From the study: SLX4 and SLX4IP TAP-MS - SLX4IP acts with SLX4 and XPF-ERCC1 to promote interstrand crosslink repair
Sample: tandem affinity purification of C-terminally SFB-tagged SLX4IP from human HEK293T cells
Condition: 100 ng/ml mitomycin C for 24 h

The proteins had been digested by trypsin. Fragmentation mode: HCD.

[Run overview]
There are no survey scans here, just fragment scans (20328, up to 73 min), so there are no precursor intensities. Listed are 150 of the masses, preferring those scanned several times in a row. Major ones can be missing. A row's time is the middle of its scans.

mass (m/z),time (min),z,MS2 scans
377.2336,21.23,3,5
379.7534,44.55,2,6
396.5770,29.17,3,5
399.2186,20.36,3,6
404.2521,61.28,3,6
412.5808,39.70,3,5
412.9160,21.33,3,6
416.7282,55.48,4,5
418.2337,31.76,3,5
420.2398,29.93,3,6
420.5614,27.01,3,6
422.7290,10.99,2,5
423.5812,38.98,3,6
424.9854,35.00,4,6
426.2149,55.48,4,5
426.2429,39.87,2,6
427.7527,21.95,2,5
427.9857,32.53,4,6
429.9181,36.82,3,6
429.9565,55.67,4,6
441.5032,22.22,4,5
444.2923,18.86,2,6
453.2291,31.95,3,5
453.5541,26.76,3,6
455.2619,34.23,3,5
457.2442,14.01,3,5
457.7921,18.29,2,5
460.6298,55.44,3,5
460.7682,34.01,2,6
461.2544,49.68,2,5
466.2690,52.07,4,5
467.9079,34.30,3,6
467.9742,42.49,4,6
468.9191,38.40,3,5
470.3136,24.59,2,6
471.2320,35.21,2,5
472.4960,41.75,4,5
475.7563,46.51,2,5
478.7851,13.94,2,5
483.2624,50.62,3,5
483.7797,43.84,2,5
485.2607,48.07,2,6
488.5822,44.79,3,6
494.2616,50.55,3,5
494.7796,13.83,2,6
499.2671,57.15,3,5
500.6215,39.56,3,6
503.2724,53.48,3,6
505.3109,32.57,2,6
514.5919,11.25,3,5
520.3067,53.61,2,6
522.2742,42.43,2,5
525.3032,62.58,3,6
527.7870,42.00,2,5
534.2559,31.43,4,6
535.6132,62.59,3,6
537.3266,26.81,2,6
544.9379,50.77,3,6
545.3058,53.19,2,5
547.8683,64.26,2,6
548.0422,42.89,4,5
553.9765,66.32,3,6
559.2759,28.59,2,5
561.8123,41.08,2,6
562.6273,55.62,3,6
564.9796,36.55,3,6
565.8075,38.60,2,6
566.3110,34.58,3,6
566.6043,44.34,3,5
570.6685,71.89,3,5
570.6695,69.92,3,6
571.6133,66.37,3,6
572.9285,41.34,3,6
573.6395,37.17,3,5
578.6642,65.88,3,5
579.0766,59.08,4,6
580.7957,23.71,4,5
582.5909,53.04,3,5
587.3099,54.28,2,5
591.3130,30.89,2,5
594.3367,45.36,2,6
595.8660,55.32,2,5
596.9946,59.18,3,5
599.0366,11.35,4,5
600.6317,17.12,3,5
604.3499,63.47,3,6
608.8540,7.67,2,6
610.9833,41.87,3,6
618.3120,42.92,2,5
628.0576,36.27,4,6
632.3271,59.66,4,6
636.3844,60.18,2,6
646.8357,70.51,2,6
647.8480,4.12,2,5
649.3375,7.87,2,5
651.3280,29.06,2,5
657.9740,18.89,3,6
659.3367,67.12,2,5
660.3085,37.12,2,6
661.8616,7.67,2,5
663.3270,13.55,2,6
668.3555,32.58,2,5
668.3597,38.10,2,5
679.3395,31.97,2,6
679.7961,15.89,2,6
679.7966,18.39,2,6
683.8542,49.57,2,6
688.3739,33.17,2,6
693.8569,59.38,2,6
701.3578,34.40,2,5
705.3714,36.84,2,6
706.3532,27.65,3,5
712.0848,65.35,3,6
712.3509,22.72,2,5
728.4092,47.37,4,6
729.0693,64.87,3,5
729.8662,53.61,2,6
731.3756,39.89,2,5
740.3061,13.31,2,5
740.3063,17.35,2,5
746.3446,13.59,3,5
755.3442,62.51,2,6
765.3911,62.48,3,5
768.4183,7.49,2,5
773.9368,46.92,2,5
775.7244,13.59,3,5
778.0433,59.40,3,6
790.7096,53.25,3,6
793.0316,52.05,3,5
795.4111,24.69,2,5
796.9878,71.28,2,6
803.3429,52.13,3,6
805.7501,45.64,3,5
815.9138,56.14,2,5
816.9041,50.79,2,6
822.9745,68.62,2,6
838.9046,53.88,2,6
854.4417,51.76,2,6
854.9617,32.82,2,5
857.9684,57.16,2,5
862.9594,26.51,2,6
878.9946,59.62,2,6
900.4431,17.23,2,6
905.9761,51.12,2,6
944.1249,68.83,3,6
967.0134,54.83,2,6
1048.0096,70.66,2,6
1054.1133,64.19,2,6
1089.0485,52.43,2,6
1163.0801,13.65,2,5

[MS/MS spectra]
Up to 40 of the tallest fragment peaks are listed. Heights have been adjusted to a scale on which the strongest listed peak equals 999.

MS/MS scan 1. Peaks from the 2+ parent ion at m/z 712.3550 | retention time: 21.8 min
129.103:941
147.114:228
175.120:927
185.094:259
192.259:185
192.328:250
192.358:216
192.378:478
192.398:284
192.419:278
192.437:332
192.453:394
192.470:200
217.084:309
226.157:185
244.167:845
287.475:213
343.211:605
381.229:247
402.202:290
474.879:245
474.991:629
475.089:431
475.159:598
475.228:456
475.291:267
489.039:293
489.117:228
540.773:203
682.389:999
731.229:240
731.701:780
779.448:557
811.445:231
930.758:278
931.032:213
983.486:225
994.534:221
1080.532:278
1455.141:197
Marked peaks:
175.120 y1
343.211 y3
540.773 y10++
682.389 y6
983.486 y9
1080.532 y10
Potential peptides:
  GATGGPGDEPLEPAR 90%
Protein: LIM domain-containing protein ajuba (AJUBA, Q96IF1)

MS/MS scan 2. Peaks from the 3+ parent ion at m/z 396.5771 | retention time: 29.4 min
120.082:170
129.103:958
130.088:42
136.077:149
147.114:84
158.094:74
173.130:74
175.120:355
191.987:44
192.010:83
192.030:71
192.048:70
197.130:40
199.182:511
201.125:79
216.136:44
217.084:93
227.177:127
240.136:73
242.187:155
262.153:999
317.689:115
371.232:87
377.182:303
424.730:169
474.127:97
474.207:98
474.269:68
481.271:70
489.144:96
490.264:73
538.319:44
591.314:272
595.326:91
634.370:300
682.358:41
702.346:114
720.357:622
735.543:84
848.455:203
Marked peaks:
158.094 y1-NH3
175.120 y1
199.182 a2
227.177 b2
242.187 internal-LK
262.153 y2
371.232 internal-LKE
377.182 y3
424.730 y7++
481.271 y8++
490.264 y4
591.314 y5
702.346 y6-H2O
720.357 y6
848.455 y7
Potential peptides:
  LLLKETIDSR 99%
Protein: Protein SLX4IP (SLX4IP, Q5VYV7)

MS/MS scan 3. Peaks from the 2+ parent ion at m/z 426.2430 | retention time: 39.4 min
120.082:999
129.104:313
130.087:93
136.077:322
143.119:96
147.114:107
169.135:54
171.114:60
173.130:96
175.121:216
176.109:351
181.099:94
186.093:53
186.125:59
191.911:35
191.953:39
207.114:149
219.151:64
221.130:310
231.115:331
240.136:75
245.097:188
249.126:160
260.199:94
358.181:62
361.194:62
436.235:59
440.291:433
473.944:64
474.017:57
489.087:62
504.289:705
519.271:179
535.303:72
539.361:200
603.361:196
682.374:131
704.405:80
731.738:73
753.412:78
Marked peaks:
120.082 imm(F)
129.104 y1-H2O
130.087 y1-NH3
147.114 y1
221.130 a2
231.115 b2-H2O
245.097 internal-PM(ox)
249.126 b2
260.199 y2
358.181 internal-PM(ox)L
440.291 y4-CH4SO
504.289 y4
539.361 y5-CH4SO
603.361 y5
704.405 y6
Potential peptides:
  FTVPM(ox)LK 99%
Protein: X-ray repair cross-complementing protein 6 (XRCC6, P12956)

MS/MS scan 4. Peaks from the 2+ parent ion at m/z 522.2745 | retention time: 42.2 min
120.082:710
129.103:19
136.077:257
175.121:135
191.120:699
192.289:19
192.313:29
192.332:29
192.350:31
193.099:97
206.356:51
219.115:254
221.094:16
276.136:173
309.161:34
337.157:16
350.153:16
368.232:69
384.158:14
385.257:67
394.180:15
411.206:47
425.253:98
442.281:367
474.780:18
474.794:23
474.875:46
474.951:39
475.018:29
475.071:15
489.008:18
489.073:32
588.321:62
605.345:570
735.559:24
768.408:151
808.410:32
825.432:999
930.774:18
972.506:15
Marked peaks:
120.082 imm(F)
136.077 imm(Y)
175.121 y1
191.120 a2
193.099 internal-GY-CO
219.115 b2
221.094 internal-GY
276.136 b3
368.232 y3-NH3
384.158 internal-GYY
385.257 y3
425.253 y4-NH3
442.281 y4
588.321 y5-NH3
605.345 y5
768.408 y6
808.410 y7-NH3
825.432 y7
972.506 y8
Potential peptides:
  AFGYYGPLR 99%
Protein: Serine/arginine-rich splicing factor 3 (SRSF3, P84103)

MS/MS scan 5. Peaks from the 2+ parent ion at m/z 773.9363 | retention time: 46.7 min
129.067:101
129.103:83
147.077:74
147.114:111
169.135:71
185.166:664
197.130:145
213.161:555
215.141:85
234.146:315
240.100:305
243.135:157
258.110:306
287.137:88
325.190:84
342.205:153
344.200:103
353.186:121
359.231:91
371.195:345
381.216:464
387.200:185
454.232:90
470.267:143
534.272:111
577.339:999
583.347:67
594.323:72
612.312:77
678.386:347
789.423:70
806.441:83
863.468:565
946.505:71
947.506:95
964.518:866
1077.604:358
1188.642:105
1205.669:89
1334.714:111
Marked peaks:
129.103 y1-H2O
147.114 y1
169.135 internal-PV-CO
185.166 a2
197.130 internal-PV
213.161 b2
215.141 internal-LT
234.146 y2
240.100 internal-EQ-H2O
243.135 internal-LE
258.110 internal-EQ
287.137 internal-TGQ
342.205 b3
344.200 internal-PVF
353.186 internal-LEQ-H2O
371.195 internal-LEQ
381.216 y3
470.267 b4
577.339 y5
583.347 b5
678.386 y6
789.423 y7-NH3
806.441 y7
863.468 y8
946.505 y9-H2O
964.518 y9
1077.604 y10
1188.642 y11-NH3
1205.669 y11
1334.714 y12
Potential peptides:
  VLEQLTGQTPVFSK 99%
Protein: Large ribosomal subunit protein uL5 (RPL11, P62913)

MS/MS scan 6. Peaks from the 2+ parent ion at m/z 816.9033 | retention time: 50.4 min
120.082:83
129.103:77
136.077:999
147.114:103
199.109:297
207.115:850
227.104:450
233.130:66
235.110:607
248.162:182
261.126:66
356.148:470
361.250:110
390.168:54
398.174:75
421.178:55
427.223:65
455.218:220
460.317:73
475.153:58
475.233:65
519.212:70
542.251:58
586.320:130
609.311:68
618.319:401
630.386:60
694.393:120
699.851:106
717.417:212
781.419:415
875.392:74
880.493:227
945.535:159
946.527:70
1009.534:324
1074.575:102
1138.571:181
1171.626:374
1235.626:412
Marked peaks:
120.082 imm(F)
129.103 y1-H2O
136.077 imm(Y)
147.114 y1
199.109 internal-PE-CO
207.115 a2
227.104 internal-PE
233.130 internal-YP-CO
235.110 b2
248.162 y2
261.126 internal-YP
356.148 internal-PEE
361.250 y3
390.168 internal-YPE
398.174 b3
421.178 internal-VSSM(ox)
455.218 internal-PEEV
460.317 y4
519.212 internal-YPEE
542.251 internal-PEEVS
586.320 y11-CH4SO++
609.311 y11-H2O++
618.319 y11++
630.386 y6-CH4SO
694.393 y6
699.851 y12++
717.417 y7-CH4SO
781.419 y7
880.493 y8
945.535 y9-CH4SO
1009.534 y9
1074.575 y10-CH4SO
1138.571 y10
1171.626 y11-CH4SO
1235.626 y11
Potential peptides:
  SFYPEEVSSM(ox)VLTK 99%
Protein: Heat shock cognate 71 kDa protein (HSPA8, P11142)

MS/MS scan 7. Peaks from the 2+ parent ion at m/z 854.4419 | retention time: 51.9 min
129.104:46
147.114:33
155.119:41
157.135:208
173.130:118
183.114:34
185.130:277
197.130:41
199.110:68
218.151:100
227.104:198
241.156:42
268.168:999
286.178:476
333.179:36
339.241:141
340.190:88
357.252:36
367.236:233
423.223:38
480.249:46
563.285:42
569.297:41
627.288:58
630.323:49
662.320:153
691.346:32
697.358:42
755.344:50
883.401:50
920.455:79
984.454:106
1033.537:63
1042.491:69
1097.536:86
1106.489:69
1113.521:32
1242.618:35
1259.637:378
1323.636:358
Marked peaks:
129.104 y1-H2O
147.114 y1
157.135 a2
185.130 b2
197.130 internal-VP
199.110 internal-PE-CO
218.151 y2
227.104 internal-PE
268.168 b3-H2O
286.178 b3
333.179 y3
340.190 internal-PEL
367.236 b4-H2O
480.249 y4
563.285 y5-CH4SO
569.297 internal-PELTQ
627.288 y5
630.323 y11-CH4SO++
662.320 y11++
691.346 y6-CH4SO
697.358 internal-PELTQQ
755.344 y6
883.401 y7
920.455 y8-CH4SO
984.454 y8
1033.537 y9-CH4SO
1097.536 y9
1259.637 y11-CH4SO
1323.636 y11
Potential peptides:
  ALTVPELTQQM(ox)FDAK 99%
Protein: Tubulin beta-4B chain (TUBB4B, P68371) (or a close relative)

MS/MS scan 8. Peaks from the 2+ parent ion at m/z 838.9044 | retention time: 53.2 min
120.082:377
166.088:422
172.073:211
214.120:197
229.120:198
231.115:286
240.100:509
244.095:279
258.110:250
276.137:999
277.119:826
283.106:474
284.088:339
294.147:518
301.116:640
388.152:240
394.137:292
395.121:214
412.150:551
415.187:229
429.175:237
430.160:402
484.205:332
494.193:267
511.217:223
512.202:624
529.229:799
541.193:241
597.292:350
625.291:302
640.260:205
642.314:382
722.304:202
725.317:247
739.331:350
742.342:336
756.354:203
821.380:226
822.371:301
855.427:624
Marked peaks:
120.082 imm(F)
166.088 y1
172.073 internal-GN
214.120 internal-NV
229.120 internal-VE
240.100 internal-EQ-H2O
244.095 internal-NE
258.110 internal-EQ
276.137 y2-H2O
277.119 y2-NH3
283.106 internal-EGN-H2O
294.147 y2
301.116 internal-EGN
415.187 b4
429.175 internal-GNEQ
430.160 internal-EGNE
511.217 b5-H2O
512.202 b5-NH3
529.229 b5
625.291 b6-NH3
642.314 b6
739.331 b7-NH3
756.354 b7
822.371 y7
855.427 b8
Potential peptides:
  LGEDNINVVEGNEQF 99%
Protein: Serine protease 1 (PRSS1, P00760, Bos taurus), a common contaminant

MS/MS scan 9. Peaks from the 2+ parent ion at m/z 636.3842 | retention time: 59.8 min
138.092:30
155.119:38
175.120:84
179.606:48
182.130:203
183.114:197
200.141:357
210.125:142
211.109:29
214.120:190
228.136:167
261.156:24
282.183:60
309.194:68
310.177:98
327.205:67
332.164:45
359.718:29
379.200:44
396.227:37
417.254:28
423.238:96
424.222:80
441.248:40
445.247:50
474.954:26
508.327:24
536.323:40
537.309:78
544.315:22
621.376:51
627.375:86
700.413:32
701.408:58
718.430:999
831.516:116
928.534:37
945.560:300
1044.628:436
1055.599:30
Marked peaks:
175.120 y1
200.141 a2
210.125 b2-H2O
211.109 b2-NH3
214.120 internal-VN
228.136 b2
309.194 b3-H2O
310.177 b3-NH3
327.205 b3
332.164 internal-PSF
359.718 y6++
423.238 b4-H2O
424.222 b4-NH3
441.248 b4
445.247 internal-IPSF
536.323 b5-H2O
537.309 b5-NH3
544.315 internal-PSFIV
621.376 y5
627.375 precursor-H2O++
700.413 y6-H2O
701.408 y6-NH3
718.430 y6
831.516 y7
928.534 y8-NH3
945.560 y8
1044.628 y9
Potential peptides:
  QVVNIPSFIVR 99%
Protein: Small ribosomal subunit protein uS4 (RPS9, P46781)

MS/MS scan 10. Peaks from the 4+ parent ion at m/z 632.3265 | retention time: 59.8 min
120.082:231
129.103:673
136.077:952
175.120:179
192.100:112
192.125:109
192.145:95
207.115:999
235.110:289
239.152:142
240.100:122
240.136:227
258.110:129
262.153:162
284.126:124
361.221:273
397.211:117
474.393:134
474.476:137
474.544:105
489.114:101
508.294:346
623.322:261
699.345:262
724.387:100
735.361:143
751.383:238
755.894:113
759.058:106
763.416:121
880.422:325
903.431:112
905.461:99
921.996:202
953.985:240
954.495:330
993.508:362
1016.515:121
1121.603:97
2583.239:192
Marked peaks:
120.082 imm(F)
136.077 imm(Y)
175.120 y1
207.115 a2
235.110 b2
240.100 internal-EQ-H2O
258.110 internal-EQ
262.153 y2
284.126 internal-PAD
361.221 y3
397.211 internal-PADL
508.294 y4
623.322 y5
699.345 y11++
751.383 y6
755.894 y12++
880.422 y7
903.431 b8
905.461 y15++
921.996 y16-CH4SO++
953.985 y16++
954.495 y16++ 13C
993.508 y8
1016.515 b9
1121.603 y9
Potential peptides:
  AYEQKPADLLM(ox)EKLEQDFVSR 99%
Protein: DNA excision repair protein ERCC-1 (ERCC1, P07992)

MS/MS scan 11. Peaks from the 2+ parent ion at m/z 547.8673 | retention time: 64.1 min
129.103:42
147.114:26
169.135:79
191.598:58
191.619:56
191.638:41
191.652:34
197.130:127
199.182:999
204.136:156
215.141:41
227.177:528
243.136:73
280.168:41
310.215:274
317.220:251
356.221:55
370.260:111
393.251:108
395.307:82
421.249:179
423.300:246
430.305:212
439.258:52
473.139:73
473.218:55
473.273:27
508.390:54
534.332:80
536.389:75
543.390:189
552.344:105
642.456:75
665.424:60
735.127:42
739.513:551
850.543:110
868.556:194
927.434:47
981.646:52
Marked peaks:
129.103 y1-H2O
147.114 y1
169.135 internal-PV-CO
197.130 internal-PV
199.182 a2
204.136 y2
215.141 internal-LE-CO
227.177 b2
243.136 internal-LE
310.215 internal-PVL
317.220 y3
356.221 b3
370.260 y7++
423.300 internal-PVLL
430.305 y4
439.258 internal-LEPV
534.332 b5-H2O
543.390 y5
552.344 b5
642.456 y6
665.424 b6
739.513 y7
850.543 y8-H2O
868.556 y8
981.646 y9
Potential peptides:
  LLEPVLLLGK 99%
Protein: Small ribosomal subunit protein uS9 (RPS16, P62249)

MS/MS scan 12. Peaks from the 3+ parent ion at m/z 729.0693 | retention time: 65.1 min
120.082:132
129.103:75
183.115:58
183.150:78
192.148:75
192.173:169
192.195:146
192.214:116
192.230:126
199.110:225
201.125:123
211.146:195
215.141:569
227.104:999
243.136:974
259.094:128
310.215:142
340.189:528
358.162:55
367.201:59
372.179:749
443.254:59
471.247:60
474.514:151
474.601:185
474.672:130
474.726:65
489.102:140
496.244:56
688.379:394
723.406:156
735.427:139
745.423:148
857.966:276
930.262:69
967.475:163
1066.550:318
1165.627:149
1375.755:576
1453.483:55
Marked peaks:
129.103 y1-H2O
183.150 internal-LP-CO
199.110 internal-PE-CO
211.146 internal-LP
215.141 a2
227.104 internal-PE
243.136 b2
259.094 internal-EE
310.215 internal-PLV
340.189 internal-PEL
358.162 internal-EEV
367.201 y3
372.179 b3
443.254 a4
471.247 b4
496.244 y4
688.379 y12++
723.406 y6
857.966 y15++
967.475 y8
1066.550 y9
1165.627 y10
1375.755 y12
Potential peptides:
  IEEVPELPLVVEDKVEGYK 99%
Protein: Large ribosomal subunit protein uL4 (RPL4, P36578)

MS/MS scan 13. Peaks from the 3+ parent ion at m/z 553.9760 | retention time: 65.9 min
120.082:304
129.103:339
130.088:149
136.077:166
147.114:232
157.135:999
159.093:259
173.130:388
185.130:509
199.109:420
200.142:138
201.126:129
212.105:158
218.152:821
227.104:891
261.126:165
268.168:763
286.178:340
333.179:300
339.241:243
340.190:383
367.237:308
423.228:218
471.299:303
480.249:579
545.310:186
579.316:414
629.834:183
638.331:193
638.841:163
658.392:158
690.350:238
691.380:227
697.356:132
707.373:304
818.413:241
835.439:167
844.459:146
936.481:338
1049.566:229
Marked peaks:
120.082 imm(F)
129.103 y1-H2O
130.088 y1-NH3
147.114 y1
157.135 a2
185.130 b2
199.109 internal-PE-CO
200.142 y2-H2O
201.126 y2-NH3
218.152 y2
227.104 internal-PE
268.168 b3-H2O
286.178 b3
333.179 y3
340.190 internal-PEL
367.237 b4-H2O
480.249 y4
579.316 y5
629.834 y11-NH3++
638.331 y11++
690.350 y6-NH3
697.356 internal-PELTQQ
707.373 y6
818.413 y7-NH3
835.439 y7
936.481 y8
1049.566 y9
Potential peptides:
  ALTVPELTQQVFDAK 99%
Protein: Tubulin beta chain (TUBB, P07437)

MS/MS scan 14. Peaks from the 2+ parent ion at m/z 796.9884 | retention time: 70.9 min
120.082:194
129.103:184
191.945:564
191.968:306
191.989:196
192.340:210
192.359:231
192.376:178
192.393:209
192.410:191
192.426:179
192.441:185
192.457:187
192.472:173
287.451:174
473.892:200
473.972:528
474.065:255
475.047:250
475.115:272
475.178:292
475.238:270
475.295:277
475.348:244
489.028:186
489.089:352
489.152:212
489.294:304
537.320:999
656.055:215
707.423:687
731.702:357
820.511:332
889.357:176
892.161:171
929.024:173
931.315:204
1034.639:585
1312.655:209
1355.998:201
Marked peaks:
120.082 imm(F)
475.295 internal-FTLI
537.320 y5
707.423 y7
820.511 y8
1034.639 y10
Potential peptides:
  LLGQFTLIGIPPAPR 90%
Protein: Stress-70 protein, mitochondrial (HSPA9, P38646)

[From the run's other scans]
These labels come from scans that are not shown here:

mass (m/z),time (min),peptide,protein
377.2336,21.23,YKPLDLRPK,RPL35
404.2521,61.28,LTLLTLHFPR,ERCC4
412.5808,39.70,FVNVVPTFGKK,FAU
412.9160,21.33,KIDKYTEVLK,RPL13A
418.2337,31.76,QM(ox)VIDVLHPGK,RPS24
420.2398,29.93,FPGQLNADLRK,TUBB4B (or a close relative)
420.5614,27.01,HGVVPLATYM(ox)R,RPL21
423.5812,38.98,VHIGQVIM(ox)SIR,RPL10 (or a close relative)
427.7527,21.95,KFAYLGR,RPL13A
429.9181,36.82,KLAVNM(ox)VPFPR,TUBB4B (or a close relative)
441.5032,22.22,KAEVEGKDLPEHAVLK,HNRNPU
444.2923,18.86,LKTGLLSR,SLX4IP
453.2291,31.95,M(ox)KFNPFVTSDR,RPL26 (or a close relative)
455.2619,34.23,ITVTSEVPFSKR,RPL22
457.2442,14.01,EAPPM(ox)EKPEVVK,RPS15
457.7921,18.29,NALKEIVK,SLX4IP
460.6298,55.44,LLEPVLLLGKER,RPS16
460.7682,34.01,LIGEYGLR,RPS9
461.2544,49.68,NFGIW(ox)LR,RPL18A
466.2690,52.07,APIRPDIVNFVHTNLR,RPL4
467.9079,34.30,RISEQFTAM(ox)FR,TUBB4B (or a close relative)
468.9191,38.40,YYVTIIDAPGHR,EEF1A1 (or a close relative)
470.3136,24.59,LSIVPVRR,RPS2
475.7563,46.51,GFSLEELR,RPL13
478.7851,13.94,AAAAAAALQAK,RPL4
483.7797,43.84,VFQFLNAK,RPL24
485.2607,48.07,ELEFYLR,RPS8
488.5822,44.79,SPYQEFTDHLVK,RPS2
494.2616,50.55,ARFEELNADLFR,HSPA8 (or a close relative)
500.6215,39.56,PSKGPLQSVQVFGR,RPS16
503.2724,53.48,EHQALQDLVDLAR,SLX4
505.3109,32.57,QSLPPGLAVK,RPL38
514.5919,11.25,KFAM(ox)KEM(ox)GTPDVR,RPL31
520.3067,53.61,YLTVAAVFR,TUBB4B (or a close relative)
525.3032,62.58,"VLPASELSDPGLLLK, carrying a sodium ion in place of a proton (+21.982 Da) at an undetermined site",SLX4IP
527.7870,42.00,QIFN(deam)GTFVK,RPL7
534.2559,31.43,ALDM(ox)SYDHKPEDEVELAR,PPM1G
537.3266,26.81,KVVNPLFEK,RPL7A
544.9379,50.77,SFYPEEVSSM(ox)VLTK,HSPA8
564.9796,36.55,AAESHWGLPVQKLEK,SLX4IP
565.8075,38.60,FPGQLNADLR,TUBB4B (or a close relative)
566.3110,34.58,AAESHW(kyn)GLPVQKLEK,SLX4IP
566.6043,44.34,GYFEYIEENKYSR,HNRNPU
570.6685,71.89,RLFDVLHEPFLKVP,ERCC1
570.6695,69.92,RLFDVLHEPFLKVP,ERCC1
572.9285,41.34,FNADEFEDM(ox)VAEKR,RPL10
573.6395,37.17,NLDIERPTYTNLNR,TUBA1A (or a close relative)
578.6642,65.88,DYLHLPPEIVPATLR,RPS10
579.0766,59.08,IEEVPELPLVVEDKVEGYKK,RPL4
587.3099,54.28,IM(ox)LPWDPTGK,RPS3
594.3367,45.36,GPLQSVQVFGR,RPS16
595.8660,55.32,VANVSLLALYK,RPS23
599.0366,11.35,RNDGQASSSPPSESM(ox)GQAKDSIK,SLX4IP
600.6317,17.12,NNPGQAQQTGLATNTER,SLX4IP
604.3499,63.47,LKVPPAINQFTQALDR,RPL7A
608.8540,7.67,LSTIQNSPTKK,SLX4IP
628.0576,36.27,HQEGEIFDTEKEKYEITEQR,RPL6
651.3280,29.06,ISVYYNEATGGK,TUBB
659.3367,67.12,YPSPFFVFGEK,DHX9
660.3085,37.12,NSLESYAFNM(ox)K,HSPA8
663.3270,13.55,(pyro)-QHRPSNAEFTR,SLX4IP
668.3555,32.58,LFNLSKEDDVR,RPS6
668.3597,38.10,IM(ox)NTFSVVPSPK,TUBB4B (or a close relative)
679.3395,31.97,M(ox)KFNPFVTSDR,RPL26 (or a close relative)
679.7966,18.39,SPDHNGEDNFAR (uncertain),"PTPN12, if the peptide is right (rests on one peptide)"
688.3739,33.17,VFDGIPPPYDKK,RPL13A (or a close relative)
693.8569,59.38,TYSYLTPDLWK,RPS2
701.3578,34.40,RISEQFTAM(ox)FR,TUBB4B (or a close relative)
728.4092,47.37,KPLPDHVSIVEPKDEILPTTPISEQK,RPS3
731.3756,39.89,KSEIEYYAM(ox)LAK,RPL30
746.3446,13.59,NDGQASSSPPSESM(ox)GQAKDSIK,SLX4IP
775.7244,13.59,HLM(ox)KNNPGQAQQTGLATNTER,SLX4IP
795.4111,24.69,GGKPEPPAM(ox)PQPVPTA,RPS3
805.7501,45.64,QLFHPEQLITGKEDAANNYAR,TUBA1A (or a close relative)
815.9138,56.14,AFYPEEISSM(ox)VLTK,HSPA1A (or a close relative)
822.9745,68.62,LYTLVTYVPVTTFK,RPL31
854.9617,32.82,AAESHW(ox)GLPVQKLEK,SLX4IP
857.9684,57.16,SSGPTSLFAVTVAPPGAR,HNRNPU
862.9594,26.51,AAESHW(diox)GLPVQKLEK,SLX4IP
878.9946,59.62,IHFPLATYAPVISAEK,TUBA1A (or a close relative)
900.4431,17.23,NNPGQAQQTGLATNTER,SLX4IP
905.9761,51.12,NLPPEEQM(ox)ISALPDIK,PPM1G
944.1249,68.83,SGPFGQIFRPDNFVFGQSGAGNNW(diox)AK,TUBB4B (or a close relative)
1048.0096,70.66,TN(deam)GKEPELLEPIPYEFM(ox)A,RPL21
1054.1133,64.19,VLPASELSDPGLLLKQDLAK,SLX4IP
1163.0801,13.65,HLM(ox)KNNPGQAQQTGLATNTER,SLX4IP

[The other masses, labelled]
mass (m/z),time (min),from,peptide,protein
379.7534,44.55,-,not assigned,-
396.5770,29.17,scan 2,LLLKETIDSR,SLX4IP
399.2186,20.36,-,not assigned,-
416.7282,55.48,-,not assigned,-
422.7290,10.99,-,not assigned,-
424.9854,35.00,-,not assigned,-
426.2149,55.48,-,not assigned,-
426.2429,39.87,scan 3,FTVPM(ox)LK,XRCC6
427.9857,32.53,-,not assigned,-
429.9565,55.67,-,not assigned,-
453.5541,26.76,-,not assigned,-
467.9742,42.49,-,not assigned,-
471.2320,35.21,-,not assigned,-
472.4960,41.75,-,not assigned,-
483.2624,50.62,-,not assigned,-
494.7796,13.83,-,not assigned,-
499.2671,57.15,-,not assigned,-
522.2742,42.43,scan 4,AFGYYGPLR,SRSF3
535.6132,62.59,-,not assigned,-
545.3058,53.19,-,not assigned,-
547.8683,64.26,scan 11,LLEPVLLLGK,RPS16
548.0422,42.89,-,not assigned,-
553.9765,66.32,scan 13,ALTVPELTQQVFDAK,TUBB
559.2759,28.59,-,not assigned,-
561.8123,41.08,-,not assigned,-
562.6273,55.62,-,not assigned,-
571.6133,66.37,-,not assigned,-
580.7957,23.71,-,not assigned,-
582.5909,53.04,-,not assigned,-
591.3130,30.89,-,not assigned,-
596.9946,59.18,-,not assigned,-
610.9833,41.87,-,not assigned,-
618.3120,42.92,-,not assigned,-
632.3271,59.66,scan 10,AYEQKPADLLM(ox)EKLEQDFVSR,ERCC1
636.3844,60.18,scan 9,QVVNIPSFIVR,RPS9
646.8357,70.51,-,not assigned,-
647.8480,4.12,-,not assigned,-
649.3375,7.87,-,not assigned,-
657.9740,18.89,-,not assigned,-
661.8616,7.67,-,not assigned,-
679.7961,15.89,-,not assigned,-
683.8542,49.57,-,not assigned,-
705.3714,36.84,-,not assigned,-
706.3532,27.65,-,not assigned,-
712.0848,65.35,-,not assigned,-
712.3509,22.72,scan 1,GATGGPGDEPLEPAR,AJUBA
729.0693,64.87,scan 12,IEEVPELPLVVEDKVEGYK,RPL4
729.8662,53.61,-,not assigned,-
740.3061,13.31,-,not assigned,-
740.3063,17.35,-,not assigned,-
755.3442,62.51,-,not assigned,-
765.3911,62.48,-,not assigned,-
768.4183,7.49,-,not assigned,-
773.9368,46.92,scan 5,VLEQLTGQTPVFSK,RPL11
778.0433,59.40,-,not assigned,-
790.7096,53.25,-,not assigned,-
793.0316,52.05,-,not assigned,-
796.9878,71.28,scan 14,LLGQFTLIGIPPAPR,HSPA9
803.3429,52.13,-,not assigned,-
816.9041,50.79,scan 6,SFYPEEVSSM(ox)VLTK,HSPA8
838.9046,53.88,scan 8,LGEDNINVVEGNEQF,"PRSS1 of Bos taurus, a contaminant"
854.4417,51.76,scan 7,ALTVPELTQQM(ox)FDAK,TUBB4B (or a close relative)
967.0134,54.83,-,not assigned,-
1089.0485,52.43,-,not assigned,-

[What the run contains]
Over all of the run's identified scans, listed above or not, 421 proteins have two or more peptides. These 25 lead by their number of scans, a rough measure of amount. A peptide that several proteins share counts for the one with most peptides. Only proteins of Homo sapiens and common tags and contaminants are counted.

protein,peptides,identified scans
"Protein SLX4IP (SLX4IP, Q5VYV7)",65,1108
"Tubulin beta-4B chain (TUBB4B, P68371)",28,291
"Heat shock cognate 71 kDa protein (HSPA8, P11142)",30,166
"Protein phosphatase 1G (PPM1G, O15355)",25,124
"Tubulin alpha-1A chain (TUBA1A, Q71U36) (or a close relative)",16,101
"Heat shock 70 kDa protein 1A (HSPA1A, P0DMV8)",29,98
"Heterogeneous nuclear ribonucleoprotein U (HNRNPU, Q00839)",34,91
"Large ribosomal subunit protein uL4 (RPL4, P36578)",27,80
"Endoplasmic reticulum chaperone BiP (HSPA5, P11021)",36,79
"Small ribosomal subunit protein uS9 (RPS16, P62249)",16,78
"Small ribosomal subunit protein uS4 (RPS9, P46781)",22,77
"Nucleolin (NCL, P19338)",35,76
"Keratin, type II cytoskeletal 1 (KRT1, P04264), a common contaminant",35,76
"Small ribosomal subunit protein eS4, X isoform (RPS4X, P62701)",26,76
"Stress-70 protein, mitochondrial (HSPA9, P38646)",30,69
"DNA repair endonuclease XPF (ERCC4, Q92889)",30,68
"Serine protease 1 (PRSS1, P00760, Bos taurus), a common contaminant",13,68
"Small ribosomal subunit protein uS3 (RPS3, P23396)",21,67
"Tubulin beta chain (TUBB, P07437)",5,66
"ATP-dependent RNA helicase A (DHX9, Q08211)",30,65
"DNA damage-binding protein 1 (DDB1, Q16531)",29,65
"Histone H1.2 (H1-2, P16403)",20,65
"Small ribosomal subunit protein eS1 (RPS3A, P61247)",20,65
"Large ribosomal subunit protein uL30 (RPL7, P18124)",20,64
"Small ribosomal subunit protein uS13 (RPS18, P62269)",17,62